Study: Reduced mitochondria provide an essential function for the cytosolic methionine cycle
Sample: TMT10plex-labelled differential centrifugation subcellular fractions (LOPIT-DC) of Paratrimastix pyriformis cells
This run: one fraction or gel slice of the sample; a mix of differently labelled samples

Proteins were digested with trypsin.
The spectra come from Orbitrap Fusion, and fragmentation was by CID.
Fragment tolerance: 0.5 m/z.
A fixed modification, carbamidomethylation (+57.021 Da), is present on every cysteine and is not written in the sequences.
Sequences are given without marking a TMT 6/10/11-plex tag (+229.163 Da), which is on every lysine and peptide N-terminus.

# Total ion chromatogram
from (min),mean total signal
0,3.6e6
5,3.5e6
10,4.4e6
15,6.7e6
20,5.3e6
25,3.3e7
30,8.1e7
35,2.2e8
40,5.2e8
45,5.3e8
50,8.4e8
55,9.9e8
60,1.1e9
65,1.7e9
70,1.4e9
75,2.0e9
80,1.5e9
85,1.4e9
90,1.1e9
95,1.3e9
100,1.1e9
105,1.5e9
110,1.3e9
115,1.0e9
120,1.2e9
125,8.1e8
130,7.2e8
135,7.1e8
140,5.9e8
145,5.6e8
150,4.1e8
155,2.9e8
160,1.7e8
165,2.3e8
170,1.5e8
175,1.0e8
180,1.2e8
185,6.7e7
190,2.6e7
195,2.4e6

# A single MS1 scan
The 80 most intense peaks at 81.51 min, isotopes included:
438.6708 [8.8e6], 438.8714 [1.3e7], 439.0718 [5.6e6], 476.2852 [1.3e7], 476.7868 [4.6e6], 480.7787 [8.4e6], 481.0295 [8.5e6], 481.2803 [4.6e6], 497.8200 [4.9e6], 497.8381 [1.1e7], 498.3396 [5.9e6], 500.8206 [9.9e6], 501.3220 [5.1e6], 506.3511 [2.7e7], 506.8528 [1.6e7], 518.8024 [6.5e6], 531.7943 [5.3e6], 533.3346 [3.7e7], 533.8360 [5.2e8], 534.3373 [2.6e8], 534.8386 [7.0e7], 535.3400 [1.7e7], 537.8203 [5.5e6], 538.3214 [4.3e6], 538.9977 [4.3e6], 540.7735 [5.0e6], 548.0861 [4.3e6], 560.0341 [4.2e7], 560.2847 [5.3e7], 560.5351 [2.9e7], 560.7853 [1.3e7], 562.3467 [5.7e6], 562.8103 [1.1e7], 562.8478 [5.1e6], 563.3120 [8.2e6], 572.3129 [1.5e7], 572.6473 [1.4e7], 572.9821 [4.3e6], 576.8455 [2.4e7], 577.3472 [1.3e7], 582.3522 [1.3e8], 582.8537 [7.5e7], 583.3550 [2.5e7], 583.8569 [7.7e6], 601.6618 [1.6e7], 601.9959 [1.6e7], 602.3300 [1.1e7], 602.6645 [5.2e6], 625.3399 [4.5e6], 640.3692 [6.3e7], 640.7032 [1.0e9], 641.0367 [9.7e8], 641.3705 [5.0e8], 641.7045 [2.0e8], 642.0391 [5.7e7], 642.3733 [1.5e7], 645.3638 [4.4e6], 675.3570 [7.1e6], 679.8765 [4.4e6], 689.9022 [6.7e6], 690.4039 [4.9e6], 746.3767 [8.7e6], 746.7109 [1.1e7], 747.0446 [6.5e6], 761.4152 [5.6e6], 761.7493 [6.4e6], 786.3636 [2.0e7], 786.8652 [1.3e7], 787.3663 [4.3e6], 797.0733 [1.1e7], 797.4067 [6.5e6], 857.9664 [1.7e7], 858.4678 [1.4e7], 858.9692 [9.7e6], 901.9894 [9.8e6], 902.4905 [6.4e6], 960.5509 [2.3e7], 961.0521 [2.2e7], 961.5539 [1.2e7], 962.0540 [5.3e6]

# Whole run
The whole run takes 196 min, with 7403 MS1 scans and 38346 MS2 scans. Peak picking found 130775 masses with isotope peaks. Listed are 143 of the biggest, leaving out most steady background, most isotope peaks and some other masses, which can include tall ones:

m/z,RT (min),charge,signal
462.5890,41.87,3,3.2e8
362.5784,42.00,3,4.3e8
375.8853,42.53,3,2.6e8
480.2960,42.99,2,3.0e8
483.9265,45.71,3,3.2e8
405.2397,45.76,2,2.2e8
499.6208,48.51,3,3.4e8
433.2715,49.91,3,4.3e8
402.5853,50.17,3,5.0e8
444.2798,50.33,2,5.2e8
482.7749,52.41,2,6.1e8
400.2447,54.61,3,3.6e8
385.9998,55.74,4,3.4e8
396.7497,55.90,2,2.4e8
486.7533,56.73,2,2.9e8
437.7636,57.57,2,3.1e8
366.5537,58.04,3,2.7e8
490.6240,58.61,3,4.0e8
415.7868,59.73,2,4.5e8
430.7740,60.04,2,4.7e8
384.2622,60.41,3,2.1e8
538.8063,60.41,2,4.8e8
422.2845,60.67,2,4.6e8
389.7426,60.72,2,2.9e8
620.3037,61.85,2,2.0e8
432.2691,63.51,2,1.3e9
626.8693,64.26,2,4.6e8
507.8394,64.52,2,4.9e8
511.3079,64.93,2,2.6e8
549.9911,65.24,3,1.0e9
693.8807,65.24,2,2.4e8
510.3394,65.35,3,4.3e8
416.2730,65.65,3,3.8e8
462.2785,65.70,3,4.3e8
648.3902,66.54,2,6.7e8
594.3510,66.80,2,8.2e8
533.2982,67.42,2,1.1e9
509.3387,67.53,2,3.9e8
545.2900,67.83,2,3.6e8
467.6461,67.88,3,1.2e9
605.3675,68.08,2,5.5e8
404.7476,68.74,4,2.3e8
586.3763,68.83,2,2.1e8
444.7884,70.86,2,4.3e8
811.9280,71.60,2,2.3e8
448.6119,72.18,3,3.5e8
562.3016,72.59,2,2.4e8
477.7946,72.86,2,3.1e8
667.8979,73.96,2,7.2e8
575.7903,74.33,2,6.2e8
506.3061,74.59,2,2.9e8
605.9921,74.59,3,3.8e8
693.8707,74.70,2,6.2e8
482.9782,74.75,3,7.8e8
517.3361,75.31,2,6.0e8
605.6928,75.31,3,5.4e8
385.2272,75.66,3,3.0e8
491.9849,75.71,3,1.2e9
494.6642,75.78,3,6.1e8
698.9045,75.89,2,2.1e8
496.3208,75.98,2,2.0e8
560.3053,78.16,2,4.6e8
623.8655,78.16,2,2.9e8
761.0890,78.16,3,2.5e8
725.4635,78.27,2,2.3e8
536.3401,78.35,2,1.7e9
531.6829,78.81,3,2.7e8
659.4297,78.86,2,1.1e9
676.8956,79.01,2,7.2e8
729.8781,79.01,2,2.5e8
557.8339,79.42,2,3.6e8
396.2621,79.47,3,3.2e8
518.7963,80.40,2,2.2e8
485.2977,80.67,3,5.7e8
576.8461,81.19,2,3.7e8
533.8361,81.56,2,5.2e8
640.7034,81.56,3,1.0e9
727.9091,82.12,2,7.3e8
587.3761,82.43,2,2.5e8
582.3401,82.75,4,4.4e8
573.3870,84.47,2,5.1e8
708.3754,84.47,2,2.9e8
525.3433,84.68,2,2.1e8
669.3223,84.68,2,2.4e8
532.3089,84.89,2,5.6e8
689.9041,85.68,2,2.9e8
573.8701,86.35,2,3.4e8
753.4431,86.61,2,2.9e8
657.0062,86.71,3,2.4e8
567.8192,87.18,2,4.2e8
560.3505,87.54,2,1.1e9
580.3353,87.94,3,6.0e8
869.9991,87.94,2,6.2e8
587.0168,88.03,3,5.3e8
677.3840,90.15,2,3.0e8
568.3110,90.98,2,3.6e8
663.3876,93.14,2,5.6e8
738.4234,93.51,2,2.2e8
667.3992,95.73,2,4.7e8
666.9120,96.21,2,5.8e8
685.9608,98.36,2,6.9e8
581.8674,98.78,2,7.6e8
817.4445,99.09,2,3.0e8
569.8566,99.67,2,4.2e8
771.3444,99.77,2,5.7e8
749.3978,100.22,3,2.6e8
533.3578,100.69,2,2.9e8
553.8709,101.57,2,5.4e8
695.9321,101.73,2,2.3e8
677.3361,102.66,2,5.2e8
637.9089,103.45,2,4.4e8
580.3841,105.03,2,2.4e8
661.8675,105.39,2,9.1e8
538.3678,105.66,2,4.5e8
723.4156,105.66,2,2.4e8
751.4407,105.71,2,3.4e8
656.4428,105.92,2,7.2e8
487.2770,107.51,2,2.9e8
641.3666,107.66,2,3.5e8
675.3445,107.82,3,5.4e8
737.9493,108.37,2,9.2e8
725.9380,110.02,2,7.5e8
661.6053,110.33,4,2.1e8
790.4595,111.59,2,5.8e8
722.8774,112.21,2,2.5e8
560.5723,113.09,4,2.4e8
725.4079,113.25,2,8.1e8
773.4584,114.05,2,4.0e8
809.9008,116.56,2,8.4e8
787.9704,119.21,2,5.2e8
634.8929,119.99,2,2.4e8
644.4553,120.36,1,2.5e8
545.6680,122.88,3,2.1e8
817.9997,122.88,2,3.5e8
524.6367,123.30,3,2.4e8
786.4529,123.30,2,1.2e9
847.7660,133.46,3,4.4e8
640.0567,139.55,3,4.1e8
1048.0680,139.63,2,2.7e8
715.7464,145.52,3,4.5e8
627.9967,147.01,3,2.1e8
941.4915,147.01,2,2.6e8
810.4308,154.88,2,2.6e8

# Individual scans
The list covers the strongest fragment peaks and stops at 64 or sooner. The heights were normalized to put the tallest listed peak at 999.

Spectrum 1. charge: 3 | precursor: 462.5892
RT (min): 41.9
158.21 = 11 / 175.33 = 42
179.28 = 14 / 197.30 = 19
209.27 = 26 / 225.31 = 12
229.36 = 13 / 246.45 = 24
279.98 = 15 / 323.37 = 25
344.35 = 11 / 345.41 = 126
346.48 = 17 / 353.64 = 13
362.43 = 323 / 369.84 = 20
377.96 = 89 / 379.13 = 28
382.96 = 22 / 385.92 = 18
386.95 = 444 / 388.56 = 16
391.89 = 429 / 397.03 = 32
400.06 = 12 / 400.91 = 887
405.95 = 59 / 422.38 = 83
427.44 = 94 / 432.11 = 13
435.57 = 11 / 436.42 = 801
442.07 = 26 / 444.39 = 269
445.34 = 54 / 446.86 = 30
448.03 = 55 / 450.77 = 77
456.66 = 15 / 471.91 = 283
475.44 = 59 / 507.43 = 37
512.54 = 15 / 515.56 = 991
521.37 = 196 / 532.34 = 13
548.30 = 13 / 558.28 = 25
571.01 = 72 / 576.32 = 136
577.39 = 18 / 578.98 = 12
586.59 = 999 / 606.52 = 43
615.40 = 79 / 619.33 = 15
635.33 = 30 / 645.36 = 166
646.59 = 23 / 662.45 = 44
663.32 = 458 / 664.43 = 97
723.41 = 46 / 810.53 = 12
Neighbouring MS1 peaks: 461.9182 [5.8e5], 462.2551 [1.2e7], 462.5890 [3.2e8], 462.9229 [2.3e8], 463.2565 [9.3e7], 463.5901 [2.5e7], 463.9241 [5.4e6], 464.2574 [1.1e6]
Rank 1: GGMTSHAAVVAR
ID confidence: 99%
Lower-ranked matches: n/a
Source protein: Pyruvate, phosphate dikinase (PPDK, A0SNX6)
Peak assignments:
* 175.33 = y1
* 246.45 = y2
* 345.41 = y3
* 362.43 = y7++
* 391.89 = b6-H2O++
* 400.91 = b6++
* 405.95 = y8++
* 427.44 = y4-NH3 or b7-H2O++
* 436.42 = b7++
* 444.39 = y4
* 445.34 = y4 isotope
* 471.91 = b8++
* 475.44 = b3
* 515.56 = y5
* 521.37 = b9++
* 571.01 = b10++
* 576.32 = b4
* 577.39 = b4 isotope
* 586.59 = y6
* 606.52 = b11++
* 645.36 = b5-H2O
* 663.32 = b5
* 664.43 = b5 isotope
* 723.41 = y7

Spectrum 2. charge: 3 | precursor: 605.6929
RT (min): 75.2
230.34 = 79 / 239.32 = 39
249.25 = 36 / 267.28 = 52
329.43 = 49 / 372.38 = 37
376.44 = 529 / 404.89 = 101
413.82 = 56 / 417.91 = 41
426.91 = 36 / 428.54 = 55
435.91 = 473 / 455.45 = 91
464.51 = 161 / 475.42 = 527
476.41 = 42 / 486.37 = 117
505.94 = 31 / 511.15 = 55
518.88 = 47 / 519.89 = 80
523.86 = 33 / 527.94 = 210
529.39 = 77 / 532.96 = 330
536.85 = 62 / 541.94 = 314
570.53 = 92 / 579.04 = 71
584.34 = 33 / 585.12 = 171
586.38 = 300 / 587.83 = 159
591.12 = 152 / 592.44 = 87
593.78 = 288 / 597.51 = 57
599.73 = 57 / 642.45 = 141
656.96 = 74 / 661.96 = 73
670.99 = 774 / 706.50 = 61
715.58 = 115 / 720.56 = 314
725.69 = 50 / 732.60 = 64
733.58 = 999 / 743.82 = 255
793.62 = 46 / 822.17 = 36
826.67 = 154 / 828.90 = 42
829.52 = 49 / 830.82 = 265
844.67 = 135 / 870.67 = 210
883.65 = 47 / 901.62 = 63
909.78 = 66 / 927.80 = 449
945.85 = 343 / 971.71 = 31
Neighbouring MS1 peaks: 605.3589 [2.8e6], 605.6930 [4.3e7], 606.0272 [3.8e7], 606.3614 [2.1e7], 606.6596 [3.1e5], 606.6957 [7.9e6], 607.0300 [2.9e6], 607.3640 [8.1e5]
Rank 1: VVTLTTTHEEVK
ID confidence: 99%
Lower-ranked matches: n/a
Source protein: 40S ribosomal protein S20 (PAPYR_1964, A0ABQ8UUI0)
Peak assignments:
* 329.43 = b1
* 376.44 = y1
* 428.54 = b2
* 435.91 = y5++
* 464.51 = b7-H2O++
* 475.42 = y2
* 476.41 = y2 isotope
* 486.37 = y6++
* 527.94 = y7-H2O++
* 529.39 = b3
* 532.96 = b8-H2O++
* 536.85 = y7++
* 541.94 = b8++
* 642.45 = b4
* 670.99 = b10++
* 715.58 = y4-H2O or a5
* 720.56 = b11++
* 725.69 = b5-H2O
* 733.58 = y4
* 743.82 = b5 or y11++
* 826.67 = b6-H2O
* 844.67 = b6
* 870.67 = y5
* 945.85 = b7
* 971.71 = y6

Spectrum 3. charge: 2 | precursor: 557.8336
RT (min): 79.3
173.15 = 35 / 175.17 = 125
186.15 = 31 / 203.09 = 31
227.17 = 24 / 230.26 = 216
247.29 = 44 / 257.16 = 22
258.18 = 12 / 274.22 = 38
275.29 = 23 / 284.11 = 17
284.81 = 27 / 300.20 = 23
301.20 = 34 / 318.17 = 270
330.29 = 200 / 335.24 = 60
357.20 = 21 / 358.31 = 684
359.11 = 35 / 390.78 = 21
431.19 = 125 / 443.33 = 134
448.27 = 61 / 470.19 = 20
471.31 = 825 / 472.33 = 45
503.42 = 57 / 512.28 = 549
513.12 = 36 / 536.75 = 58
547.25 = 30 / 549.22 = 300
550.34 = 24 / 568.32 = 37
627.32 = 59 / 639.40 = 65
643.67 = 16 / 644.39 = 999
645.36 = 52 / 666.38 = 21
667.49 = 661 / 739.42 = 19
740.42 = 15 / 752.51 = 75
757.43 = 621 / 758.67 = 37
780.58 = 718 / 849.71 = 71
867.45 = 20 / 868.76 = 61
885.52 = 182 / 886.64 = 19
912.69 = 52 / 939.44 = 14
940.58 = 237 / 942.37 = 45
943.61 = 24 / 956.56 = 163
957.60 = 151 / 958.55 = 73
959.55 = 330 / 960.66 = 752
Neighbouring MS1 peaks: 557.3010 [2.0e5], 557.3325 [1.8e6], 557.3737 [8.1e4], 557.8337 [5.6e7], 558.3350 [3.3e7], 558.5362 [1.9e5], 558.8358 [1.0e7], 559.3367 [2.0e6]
Rank 1: QLPVICR
ID confidence: 95%
Lower-ranked matches: n/a
Source protein: Ribosomal protein L15 (PAPYR_7334, A0ABQ8UDB3)
Peak assignments:
* 175.17 = y1
* 274.22 = y4++
* 318.17 = y2-NH3
* 330.29 = a1
* 335.24 = y2
* 358.31 = b1
* 431.19 = y3-NH3
* 443.33 = a2
* 448.27 = y3
* 471.31 = b2
* 472.33 = b2 isotope
* 547.25 = y4
* 568.32 = b3
* 627.32 = y5-NH3
* 644.39 = y5
* 645.36 = y5 isotope
* 667.49 = b4
* 739.42 = y6-H2O
* 752.51 = a5
* 757.43 = y6
* 780.58 = b5
* 940.58 = b6

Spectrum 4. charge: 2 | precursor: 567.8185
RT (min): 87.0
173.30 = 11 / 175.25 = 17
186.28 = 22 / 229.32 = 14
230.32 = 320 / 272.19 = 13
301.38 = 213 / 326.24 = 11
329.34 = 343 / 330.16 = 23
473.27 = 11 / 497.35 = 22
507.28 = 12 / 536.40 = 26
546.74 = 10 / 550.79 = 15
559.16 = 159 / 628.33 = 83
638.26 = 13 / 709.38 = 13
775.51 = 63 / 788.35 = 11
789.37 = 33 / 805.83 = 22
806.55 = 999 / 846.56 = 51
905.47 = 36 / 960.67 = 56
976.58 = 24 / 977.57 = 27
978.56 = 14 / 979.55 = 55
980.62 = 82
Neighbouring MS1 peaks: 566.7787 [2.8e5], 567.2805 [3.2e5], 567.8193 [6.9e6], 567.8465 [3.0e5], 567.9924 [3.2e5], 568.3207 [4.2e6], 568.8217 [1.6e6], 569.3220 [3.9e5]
Rank 1: VPAMFANR
ID confidence: 99%
Lower-ranked matches: n/a
Source protein: Small ribosomal subunit protein eS1 (PAPYR_7899, A0ABQ9YMN6)
Peak assignments:
* 175.25 = y1
* 301.38 = a1
* 329.34 = b1
* 497.35 = b3
* 559.16 = precursor-H2O++
* 628.33 = b4
* 775.51 = b5
* 789.37 = y7-NH3
* 806.55 = y7
* 846.56 = b6
* 960.67 = b7

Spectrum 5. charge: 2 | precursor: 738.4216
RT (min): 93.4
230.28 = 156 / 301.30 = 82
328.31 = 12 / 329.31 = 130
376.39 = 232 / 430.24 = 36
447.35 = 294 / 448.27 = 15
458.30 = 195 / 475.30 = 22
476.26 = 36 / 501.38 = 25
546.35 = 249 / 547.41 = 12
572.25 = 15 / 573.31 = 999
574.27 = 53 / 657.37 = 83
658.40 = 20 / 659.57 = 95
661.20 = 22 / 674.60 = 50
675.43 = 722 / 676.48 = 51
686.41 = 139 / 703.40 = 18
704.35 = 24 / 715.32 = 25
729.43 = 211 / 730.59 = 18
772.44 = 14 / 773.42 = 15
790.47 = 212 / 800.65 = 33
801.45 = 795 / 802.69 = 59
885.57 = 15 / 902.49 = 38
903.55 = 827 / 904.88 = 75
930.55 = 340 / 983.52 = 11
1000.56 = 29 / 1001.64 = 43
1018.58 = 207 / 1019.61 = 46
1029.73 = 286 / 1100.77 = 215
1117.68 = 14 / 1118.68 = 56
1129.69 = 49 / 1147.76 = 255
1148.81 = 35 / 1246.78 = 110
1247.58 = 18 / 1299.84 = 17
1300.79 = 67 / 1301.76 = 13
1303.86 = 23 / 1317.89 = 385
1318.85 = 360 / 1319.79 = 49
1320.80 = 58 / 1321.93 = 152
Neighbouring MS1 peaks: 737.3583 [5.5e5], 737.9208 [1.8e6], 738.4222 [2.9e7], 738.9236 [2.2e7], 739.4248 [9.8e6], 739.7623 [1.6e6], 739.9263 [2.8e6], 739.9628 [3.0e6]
Rank 1: VEDLDEVAK
ID confidence: 99%
Lower-ranked matches: n/a
Source protein: protein disulfide-isomerase (PAPYR_5846, A0ABQ8UI21)
Peak assignments:
* 301.30 = a1
* 329.31 = b1
* 376.39 = y1
* 447.35 = y2
* 448.27 = y2 isotope
* 458.30 = b2
* 546.35 = y3
* 547.41 = y3 isotope
* 573.31 = b3
* 574.27 = b3 isotope
* 657.37 = y4-H2O
* 675.43 = y4
* 676.48 = y4 isotope
* 686.41 = b4
* 729.43 = precursor-H2O++
* 772.44 = y5-H2O
* 790.47 = y5
* 801.45 = b5
* 885.57 = y6-H2O
* 902.49 = a6
* 903.55 = y6
* 930.55 = b6
* 1000.56 = y7-H2O
* 1018.58 = y7
* 1019.61 = y7 isotope
* 1029.73 = b7
* 1100.77 = b8
* 1129.69 = y8-H2O
* 1147.76 = y8
* 1148.81 = y8 isotope

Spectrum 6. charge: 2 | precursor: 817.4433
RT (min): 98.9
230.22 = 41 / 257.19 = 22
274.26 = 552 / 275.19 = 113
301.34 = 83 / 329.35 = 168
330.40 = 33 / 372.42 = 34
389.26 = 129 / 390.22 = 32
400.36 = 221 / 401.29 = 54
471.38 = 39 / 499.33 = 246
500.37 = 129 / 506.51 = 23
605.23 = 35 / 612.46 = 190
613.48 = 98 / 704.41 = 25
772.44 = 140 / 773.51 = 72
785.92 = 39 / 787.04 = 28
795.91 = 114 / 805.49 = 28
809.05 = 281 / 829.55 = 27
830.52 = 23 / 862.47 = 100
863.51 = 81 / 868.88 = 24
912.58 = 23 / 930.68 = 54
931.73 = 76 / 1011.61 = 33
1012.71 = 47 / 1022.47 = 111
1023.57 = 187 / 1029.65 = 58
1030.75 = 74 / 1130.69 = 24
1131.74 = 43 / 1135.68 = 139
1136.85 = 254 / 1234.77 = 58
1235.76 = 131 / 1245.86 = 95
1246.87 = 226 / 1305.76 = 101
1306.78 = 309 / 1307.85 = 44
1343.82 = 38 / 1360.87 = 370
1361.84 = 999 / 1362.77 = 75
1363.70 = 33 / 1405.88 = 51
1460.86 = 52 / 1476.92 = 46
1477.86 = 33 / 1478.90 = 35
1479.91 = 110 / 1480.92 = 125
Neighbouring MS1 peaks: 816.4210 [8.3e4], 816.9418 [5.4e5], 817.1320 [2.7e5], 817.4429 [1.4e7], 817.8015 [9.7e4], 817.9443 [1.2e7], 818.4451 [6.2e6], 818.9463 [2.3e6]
Rank 1: VAVLCGTVTDDVR
ID confidence: 99%
Lower-ranked matches: n/a
Source protein: 60S ribosomal protein L18-2 (PAPYR_6502, A0ABQ8UIS3)
Peak assignments:
* 257.19 = y2-NH3
* 274.26 = y2
* 301.34 = a1
* 329.35 = b1
* 372.42 = a2
* 389.26 = y3
* 390.22 = y3 isotope
* 400.36 = b2
* 401.29 = b2 isotope
* 471.38 = a3
* 499.33 = b3
* 605.23 = y5
* 612.46 = b4
* 613.48 = b4 isotope
* 704.41 = y6
* 772.44 = b5
* 773.51 = b5 isotope
* 805.49 = y7
* 829.55 = b6
* 862.47 = y8
* 912.58 = b7-H2O
* 930.68 = b7
* 1011.61 = b8-H2O
* 1022.47 = y9
* 1029.65 = b8
* 1130.69 = b9
* 1135.68 = y10
* 1234.77 = y11
* 1245.86 = b10
* 1305.76 = y12
* 1360.87 = b11

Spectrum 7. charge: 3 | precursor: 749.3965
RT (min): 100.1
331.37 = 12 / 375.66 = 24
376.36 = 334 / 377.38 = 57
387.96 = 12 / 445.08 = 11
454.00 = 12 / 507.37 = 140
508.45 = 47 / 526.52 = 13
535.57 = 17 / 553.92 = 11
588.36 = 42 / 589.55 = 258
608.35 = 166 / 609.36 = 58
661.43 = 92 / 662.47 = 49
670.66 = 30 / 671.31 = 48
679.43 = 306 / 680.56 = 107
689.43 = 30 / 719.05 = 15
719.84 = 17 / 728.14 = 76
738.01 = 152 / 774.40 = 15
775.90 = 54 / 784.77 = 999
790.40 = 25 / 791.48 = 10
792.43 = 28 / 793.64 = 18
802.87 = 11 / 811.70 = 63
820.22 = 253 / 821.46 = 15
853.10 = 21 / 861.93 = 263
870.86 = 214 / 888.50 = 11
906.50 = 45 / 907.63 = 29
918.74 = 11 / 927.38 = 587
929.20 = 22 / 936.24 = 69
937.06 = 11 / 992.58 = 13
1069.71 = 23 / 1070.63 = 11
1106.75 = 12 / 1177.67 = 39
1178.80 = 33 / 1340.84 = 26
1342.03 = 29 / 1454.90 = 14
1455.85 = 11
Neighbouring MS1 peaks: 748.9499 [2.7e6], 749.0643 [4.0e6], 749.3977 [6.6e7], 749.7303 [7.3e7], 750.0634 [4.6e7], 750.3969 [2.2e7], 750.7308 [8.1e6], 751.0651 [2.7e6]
Rank 1: SGTITTSDNAYNIATMK
ID confidence: 99%
Lower-ranked matches: n/a
Source protein: Elongation factor 2 (PAPYR_8680, A0ABQ8UCI6)
Peak assignments:
* 376.36 = y1
* 377.38 = y1 isotope
* 507.37 = y2
* 508.45 = y2 isotope
* 588.36 = b4
* 589.55 = b10++
* 608.35 = y3
* 609.36 = y3 isotope
* 661.43 = y4-H2O or a5
* 679.43 = y4
* 680.56 = y4 isotope
* 689.43 = b5
* 728.14 = b12++
* 784.77 = b13++
* 790.40 = b6
* 791.48 = b6 isotope
* 792.43 = y5
* 820.22 = b14++
* 861.93 = b15-H2O++ or b15-NH3++
* 870.86 = b15++
* 906.50 = y6
* 907.63 = y6 isotope
* 936.24 = b16++
* 992.58 = b8
* 1069.71 = y7
* 1070.63 = y7 isotope
* 1177.67 = b10
* 1178.80 = b10 isotope
* 1340.84 = b11

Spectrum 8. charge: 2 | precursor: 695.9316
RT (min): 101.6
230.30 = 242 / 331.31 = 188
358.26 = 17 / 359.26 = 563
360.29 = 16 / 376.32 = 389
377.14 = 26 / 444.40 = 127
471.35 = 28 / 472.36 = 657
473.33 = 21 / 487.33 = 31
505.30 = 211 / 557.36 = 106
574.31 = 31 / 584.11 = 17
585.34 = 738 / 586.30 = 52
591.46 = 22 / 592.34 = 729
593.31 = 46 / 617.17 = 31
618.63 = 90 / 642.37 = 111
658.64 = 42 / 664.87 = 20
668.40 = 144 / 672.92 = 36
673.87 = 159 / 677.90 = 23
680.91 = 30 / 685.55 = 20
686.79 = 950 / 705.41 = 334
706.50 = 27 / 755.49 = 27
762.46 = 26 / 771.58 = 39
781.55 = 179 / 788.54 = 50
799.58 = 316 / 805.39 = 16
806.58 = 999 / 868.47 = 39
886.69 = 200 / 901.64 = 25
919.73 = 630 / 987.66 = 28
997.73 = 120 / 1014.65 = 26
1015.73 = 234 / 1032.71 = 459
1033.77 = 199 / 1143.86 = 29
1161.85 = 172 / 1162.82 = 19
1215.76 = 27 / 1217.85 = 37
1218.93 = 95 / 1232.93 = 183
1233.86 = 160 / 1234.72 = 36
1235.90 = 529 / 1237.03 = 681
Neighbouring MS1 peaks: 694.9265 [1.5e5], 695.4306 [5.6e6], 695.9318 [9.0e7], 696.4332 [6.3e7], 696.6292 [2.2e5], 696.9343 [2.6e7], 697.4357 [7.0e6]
Rank 1: ELLTLSEK
ID confidence: 99%
Lower-ranked matches: n/a
Source protein: 40S ribosomal protein S9-2 (PAPYR_5108, A0ABQ8UIJ8)
Peak assignments:
* 331.31 = a1
* 358.26 = y1-H2O
* 359.26 = b1
* 360.29 = b1 isotope
* 376.32 = y1
* 377.14 = y1 isotope
* 444.40 = a2
* 472.36 = b2
* 473.33 = b2 isotope
* 487.33 = y2-H2O
* 505.30 = y2
* 557.36 = a3
* 574.31 = y3-H2O
* 585.34 = b3
* 586.30 = b3 isotope
* 592.34 = y3
* 593.31 = y3 isotope
* 668.40 = b4-H2O
* 686.79 = precursor-H2O++
* 705.41 = y4
* 706.50 = y4 isotope
* 771.58 = a5
* 781.55 = b5-H2O
* 788.54 = y5-H2O
* 799.58 = b5
* 806.58 = y5
* 868.47 = b6-H2O
* 886.69 = b6
* 901.64 = y6-H2O
* 919.73 = y6
* 987.66 = a7
* 997.73 = b7-H2O
* 1014.65 = y7-H2O
* 1015.73 = b7
* 1032.71 = y7
* 1033.77 = y7 isotope

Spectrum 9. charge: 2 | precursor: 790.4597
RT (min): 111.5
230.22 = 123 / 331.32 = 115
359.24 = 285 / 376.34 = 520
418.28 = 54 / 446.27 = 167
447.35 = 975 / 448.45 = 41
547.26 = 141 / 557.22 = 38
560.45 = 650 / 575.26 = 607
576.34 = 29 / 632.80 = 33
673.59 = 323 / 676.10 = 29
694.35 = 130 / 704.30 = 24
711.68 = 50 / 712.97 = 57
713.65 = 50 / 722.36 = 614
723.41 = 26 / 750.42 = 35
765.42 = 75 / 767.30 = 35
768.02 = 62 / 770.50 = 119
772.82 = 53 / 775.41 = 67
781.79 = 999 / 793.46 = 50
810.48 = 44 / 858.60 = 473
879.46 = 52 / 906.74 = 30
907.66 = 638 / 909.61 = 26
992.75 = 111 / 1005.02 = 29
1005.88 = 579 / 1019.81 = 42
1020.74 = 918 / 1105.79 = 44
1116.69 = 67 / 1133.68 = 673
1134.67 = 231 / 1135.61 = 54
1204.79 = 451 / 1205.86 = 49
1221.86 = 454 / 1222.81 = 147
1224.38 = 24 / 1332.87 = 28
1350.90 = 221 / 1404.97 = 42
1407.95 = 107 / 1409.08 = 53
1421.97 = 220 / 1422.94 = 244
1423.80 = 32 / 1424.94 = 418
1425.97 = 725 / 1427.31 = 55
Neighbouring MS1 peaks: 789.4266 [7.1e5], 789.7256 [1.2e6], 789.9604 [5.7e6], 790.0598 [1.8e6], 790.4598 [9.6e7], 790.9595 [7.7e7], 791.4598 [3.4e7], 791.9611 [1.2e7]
Rank 1: ESEFANLIAK
ID confidence: 99%
Lower-ranked matches: n/a
Source protein: 60S ribosomal protein L7a (PAPYR_7921, Q3SAE0)
Peak assignments:
* 331.32 = a1
* 359.24 = b1
* 376.34 = y1
* 418.28 = a2
* 446.27 = b2
* 447.35 = y2
* 448.45 = y2 isotope
* 547.26 = a3
* 557.22 = b3-H2O
* 560.45 = y3
* 575.26 = b3
* 576.34 = b3 isotope
* 673.59 = y4
* 694.35 = a4
* 704.30 = b4-H2O
* 722.36 = b4
* 723.41 = b4 isotope
* 765.42 = a5
* 770.50 = y5-NH3
* 775.41 = b5-H2O
* 781.79 = precursor-H2O++
* 793.46 = b5
* 858.60 = y6
* 879.46 = a6
* 907.66 = b6
* 1005.88 = y7
* 1020.74 = b7
* 1133.68 = b8
* 1204.79 = b9
* 1205.86 = b9 isotope
* 1221.86 = y9
* 1222.81 = y9 isotope

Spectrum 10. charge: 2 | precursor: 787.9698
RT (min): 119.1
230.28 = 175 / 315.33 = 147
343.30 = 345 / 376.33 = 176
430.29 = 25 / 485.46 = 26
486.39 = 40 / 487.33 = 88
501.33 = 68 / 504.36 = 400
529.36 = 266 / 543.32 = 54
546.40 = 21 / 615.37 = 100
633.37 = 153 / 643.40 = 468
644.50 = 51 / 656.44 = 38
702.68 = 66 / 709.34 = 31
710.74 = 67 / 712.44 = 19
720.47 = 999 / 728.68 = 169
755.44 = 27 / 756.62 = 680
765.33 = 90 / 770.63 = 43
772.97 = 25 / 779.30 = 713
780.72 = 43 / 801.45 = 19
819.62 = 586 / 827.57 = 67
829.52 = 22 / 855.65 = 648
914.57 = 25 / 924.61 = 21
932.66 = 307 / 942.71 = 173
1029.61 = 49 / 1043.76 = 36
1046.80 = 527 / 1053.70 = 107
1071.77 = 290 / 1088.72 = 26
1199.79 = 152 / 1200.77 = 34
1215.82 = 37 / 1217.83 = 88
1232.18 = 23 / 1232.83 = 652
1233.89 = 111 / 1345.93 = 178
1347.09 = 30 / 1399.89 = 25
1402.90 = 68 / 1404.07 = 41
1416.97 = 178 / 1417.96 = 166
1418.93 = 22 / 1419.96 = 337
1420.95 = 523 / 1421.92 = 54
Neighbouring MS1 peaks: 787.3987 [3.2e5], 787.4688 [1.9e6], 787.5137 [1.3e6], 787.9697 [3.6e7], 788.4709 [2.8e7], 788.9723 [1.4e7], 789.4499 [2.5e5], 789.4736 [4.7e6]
Rank 1: LWNLVSEQK
ID confidence: 99%
Lower-ranked matches: n/a
Source protein: Large ribosomal subunit protein uL15 (PAPYR_1399, A0ABQ8UV06)
Peak assignments:
* 315.33 = a1
* 343.30 = b1
* 376.33 = y1
* 486.39 = y2-H2O
* 487.33 = y2-NH3
* 501.33 = a2
* 504.36 = y2
* 529.36 = b2
* 615.37 = a3 or y3-H2O
* 633.37 = y3
* 643.40 = b3
* 644.50 = b3 isotope
* 702.68 = y4-H2O
* 720.47 = y4
* 756.62 = b4
* 779.30 = precursor-H2O++
* 801.45 = y5-H2O
* 819.62 = y5
* 827.57 = a5
* 855.65 = b5
* 924.61 = b6-H2O
* 932.66 = y6
* 942.71 = b6
* 1029.61 = y7-NH3
* 1043.76 = a7
* 1046.80 = y7
* 1053.70 = b7-H2O
* 1071.77 = b7
* 1199.79 = b8
* 1200.77 = b8 isotope
* 1215.82 = y8-NH3
* 1232.83 = y8
* 1233.89 = y8 isotope

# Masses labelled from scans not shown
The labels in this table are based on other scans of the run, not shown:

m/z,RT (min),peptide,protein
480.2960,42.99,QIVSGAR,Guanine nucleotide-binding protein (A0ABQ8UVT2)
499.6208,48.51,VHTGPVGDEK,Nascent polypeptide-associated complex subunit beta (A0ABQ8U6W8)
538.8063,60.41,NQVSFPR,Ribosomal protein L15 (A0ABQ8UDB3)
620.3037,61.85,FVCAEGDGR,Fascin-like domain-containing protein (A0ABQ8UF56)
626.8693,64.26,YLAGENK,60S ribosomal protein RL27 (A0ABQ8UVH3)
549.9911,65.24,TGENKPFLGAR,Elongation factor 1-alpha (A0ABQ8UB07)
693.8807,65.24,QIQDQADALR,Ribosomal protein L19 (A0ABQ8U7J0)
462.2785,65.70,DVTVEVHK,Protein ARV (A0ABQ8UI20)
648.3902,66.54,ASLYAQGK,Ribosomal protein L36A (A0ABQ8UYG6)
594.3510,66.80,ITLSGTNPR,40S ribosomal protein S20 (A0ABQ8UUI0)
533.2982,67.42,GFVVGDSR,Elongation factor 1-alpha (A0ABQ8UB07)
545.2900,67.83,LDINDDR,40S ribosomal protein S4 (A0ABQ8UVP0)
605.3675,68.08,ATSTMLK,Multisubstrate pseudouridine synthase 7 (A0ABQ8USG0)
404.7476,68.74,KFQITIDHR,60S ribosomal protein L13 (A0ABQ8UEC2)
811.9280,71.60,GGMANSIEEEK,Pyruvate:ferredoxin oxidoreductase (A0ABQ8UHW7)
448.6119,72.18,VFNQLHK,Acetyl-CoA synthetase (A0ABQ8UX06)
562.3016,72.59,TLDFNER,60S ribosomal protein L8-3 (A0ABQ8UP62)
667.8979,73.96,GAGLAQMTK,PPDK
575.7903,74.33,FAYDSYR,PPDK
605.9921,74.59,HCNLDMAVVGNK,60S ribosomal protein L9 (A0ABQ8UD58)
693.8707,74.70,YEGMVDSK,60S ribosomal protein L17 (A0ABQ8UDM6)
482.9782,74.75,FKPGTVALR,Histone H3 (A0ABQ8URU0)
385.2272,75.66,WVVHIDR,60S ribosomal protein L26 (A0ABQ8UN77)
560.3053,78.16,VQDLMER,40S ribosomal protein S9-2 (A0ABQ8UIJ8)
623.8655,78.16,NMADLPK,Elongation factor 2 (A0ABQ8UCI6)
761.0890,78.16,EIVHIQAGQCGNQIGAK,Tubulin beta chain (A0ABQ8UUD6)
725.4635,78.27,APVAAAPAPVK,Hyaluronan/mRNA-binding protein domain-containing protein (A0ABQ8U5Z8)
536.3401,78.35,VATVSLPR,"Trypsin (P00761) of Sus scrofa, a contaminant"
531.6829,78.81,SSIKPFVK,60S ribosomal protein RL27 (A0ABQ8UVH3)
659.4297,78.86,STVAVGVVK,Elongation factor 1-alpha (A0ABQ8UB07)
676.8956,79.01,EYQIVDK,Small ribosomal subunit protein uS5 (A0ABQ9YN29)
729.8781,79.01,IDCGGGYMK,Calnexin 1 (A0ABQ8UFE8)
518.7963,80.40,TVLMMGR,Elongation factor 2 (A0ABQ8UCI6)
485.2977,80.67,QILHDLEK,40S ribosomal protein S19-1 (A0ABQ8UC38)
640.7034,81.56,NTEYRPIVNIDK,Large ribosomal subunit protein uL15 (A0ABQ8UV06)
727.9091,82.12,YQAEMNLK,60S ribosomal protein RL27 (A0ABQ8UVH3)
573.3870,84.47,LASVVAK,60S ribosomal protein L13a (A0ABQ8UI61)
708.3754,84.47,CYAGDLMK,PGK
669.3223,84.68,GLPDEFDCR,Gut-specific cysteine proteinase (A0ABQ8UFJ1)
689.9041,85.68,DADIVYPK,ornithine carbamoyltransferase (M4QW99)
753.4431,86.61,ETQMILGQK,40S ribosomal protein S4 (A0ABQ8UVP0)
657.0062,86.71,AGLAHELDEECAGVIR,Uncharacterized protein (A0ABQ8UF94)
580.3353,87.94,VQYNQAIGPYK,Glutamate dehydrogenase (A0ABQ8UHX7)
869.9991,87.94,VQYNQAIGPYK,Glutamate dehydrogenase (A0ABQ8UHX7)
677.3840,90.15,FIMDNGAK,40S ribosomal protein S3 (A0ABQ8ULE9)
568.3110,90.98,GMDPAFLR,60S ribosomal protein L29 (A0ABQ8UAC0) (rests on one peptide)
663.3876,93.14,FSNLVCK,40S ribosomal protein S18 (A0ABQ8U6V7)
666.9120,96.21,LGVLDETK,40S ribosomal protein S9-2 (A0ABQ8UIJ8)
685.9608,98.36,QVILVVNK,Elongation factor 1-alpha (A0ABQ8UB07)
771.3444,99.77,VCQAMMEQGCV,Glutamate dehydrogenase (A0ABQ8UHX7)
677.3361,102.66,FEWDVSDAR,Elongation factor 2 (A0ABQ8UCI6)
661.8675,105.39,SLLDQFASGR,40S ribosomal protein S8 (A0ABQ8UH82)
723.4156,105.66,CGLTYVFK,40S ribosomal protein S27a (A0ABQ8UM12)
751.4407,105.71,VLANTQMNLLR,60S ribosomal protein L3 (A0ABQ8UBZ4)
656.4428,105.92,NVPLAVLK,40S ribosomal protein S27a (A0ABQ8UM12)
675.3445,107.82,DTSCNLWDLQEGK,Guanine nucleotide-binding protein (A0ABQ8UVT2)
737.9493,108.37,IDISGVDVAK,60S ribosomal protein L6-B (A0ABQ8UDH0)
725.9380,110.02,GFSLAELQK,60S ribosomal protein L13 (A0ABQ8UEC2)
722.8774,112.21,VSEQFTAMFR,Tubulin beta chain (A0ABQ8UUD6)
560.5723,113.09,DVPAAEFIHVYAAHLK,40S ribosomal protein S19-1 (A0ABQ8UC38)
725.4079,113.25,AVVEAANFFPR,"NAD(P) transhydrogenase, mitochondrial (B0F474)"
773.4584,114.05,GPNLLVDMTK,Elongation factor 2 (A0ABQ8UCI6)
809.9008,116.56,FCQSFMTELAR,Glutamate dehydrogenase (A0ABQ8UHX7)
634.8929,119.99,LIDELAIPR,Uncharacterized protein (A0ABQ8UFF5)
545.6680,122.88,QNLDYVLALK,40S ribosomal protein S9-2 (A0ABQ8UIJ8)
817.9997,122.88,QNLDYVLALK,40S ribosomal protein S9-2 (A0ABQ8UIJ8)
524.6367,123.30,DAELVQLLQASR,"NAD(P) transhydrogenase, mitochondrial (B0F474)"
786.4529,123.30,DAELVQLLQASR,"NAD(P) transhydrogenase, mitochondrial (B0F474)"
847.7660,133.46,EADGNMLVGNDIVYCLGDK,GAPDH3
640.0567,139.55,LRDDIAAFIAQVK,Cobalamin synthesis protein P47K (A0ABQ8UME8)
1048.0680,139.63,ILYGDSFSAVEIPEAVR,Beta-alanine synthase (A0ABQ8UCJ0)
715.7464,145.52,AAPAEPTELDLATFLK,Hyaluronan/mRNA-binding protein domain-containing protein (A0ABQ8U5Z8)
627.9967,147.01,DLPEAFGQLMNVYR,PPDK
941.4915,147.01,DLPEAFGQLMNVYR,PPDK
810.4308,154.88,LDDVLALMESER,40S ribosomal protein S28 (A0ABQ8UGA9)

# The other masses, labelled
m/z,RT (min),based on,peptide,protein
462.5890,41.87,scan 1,GGMTSHAAVVAR,PPDK
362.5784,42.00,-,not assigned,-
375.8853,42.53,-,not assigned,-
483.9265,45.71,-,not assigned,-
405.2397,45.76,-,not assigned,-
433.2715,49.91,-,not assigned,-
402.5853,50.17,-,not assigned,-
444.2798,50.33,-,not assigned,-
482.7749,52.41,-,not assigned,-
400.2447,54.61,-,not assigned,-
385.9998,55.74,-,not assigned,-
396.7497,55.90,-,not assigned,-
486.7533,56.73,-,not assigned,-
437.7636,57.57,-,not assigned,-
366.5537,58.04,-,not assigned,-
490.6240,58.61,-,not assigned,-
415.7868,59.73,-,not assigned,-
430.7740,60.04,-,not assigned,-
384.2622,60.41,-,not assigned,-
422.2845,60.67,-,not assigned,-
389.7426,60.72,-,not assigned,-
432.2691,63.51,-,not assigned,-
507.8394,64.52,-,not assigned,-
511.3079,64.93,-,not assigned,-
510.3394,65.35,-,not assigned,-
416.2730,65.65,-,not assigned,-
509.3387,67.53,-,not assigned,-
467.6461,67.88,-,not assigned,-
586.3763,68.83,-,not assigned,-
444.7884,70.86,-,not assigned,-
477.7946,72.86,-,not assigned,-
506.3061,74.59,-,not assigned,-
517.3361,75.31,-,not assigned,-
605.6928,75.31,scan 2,VVTLTTTHEEVK,40S ribosomal protein S20 (A0ABQ8UUI0)
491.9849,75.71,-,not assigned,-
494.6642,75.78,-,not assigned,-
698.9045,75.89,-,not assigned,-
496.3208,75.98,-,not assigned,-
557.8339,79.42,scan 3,QLPVICR,Ribosomal protein L15 (A0ABQ8UDB3)
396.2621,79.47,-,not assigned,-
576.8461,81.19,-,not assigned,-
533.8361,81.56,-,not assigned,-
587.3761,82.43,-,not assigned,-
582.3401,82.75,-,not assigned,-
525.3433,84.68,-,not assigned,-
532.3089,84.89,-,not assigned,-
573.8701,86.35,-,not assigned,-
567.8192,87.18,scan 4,VPAMFANR,Small ribosomal subunit protein eS1 (A0ABQ9YMN6)
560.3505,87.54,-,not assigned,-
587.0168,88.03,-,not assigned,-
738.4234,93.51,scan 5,VEDLDEVAK,protein disulfide-isomerase (A0ABQ8UI21)
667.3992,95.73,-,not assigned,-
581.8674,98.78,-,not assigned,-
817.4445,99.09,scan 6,VAVLCGTVTDDVR,60S ribosomal protein L18-2 (A0ABQ8UIS3)
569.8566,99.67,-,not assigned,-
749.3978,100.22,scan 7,SGTITTSDNAYNIATMK,Elongation factor 2 (A0ABQ8UCI6)
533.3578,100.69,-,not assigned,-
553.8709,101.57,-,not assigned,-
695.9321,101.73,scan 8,ELLTLSEK,40S ribosomal protein S9-2 (A0ABQ8UIJ8)
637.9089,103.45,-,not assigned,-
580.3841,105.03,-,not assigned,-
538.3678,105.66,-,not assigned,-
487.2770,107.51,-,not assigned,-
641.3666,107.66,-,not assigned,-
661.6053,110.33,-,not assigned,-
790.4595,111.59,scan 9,ESEFANLIAK,60S ribosomal protein L7a (Q3SAE0)
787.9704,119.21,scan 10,LWNLVSEQK,Large ribosomal subunit protein uL15 (A0ABQ8UV06)
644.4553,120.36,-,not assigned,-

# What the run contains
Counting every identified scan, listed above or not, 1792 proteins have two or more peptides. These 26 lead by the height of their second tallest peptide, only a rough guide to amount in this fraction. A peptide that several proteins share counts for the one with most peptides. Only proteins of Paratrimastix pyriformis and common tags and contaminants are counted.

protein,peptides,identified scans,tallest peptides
"Elongation factor 1-alpha (PAPYR_8223, A0ABQ8UB07)",18,24,1.1e9 1.1e9 1.0e9
"NAD(P) transhydrogenase, mitochondrial (PAPYR_8461, B0F474)",61,107,1.2e9 8.1e8 7.8e7
"Pyruvate, phosphate dikinase (PPDK, A0SNX6)",81,125,7.2e8 6.2e8 6.2e8
"Glutamate dehydrogenase (PAPYR_6291, A0ABQ8UHX7)",63,169,8.4e8 6.0e8 5.7e8
"40S ribosomal protein S20 (PAPYR_1964, A0ABQ8UUI0)",6,7,8.2e8 5.4e8 3.6e6
"Large ribosomal subunit protein uL15 (PAPYR_1399, A0ABQ8UV06)",10,17,1.0e9 5.2e8 1.4e8
"40S ribosomal protein S9-2 (PAPYR_5108, A0ABQ8UIJ8)",12,16,5.8e8 4.6e8 3.5e8
"60S ribosomal protein RL27 (PAPYR_1098, A0ABQ8UVH3)",6,15,7.3e8 4.6e8 2.7e8
"Elongation factor 2 (PAPYR_8680, A0ABQ8UCI6)",41,78,5.2e8 4.0e8 2.9e8
"Ribosomal protein L15 (PAPYR_7334, A0ABQ8UDB3)",9,15,4.8e8 3.6e8 1.8e8
"Guanine nucleotide-binding protein (PAPYR_234, A0ABQ8UVT2)",20,33,5.4e8 3.0e8 1.7e8
"40S ribosomal protein S4 (PAPYR_1724, A0ABQ8UVP0)",11,22,3.6e8 2.9e8 6.3e7
"Tubulin beta chain (PAPYR_744, A0ABQ8UUD6)",23,33,2.5e8 2.5e8 4.6e7
"40S ribosomal protein S19-1 (PAPYR_9405, A0ABQ8UC38)",9,12,5.7e8 2.4e8 4.0e7
"40S ribosomal protein S27a (PAPYR_4558, A0ABQ8UM12)",3,7,7.2e8 2.4e8 2.7e6
"Hyaluronan/mRNA-binding protein domain-containing protein (PAPYR_10430, A0ABQ8U5Z8)",22,25,4.5e8 2.3e8 8.5e6
"60S ribosomal protein L13 (PAPYR_9281, A0ABQ8UEC2)",10,14,7.5e8 2.3e8 5.6e7
"Uncharacterized protein (PAPYR_6440, A0ABQ8UF94)",14,18,2.4e8 2.0e8 1.8e8
"40S ribosomal protein S18 (PAPYR_10026, A0ABQ8U6V7)",9,13,5.6e8 1.9e8 8.6e7
"Cobalamin synthesis protein P47K (PAPYR_6463, A0ABQ8UME8)",33,108,4.1e8 1.8e8 7.9e7
"Acetyl-CoA synthetase (PAPYR_1269, A0ABQ8UX06)",44,69,3.5e8 1.8e8 8.9e7
"40S ribosomal protein S3 (PAPYR_4798, A0ABQ8ULE9)",15,24,3.0e8 1.8e8 5.3e7
"protein disulfide-isomerase (PAPYR_5846, A0ABQ8UI21)",13,20,2.2e8 1.8e8 1.3e8
"Beta-alanine synthase (PAPYR_7641, A0ABQ8UCJ0)",29,46,2.7e8 1.7e8 1.3e8
"Ribosomal protein L19 (PAPYR_10548, A0ABQ8U7J0)",16,25,2.4e8 1.7e8 4.8e7
"Pyruvate:ferredoxin oxidoreductase (PAPYR_12211, A0ABQ8U3W5)",45,64,1.9e8 1.6e8 1.4e8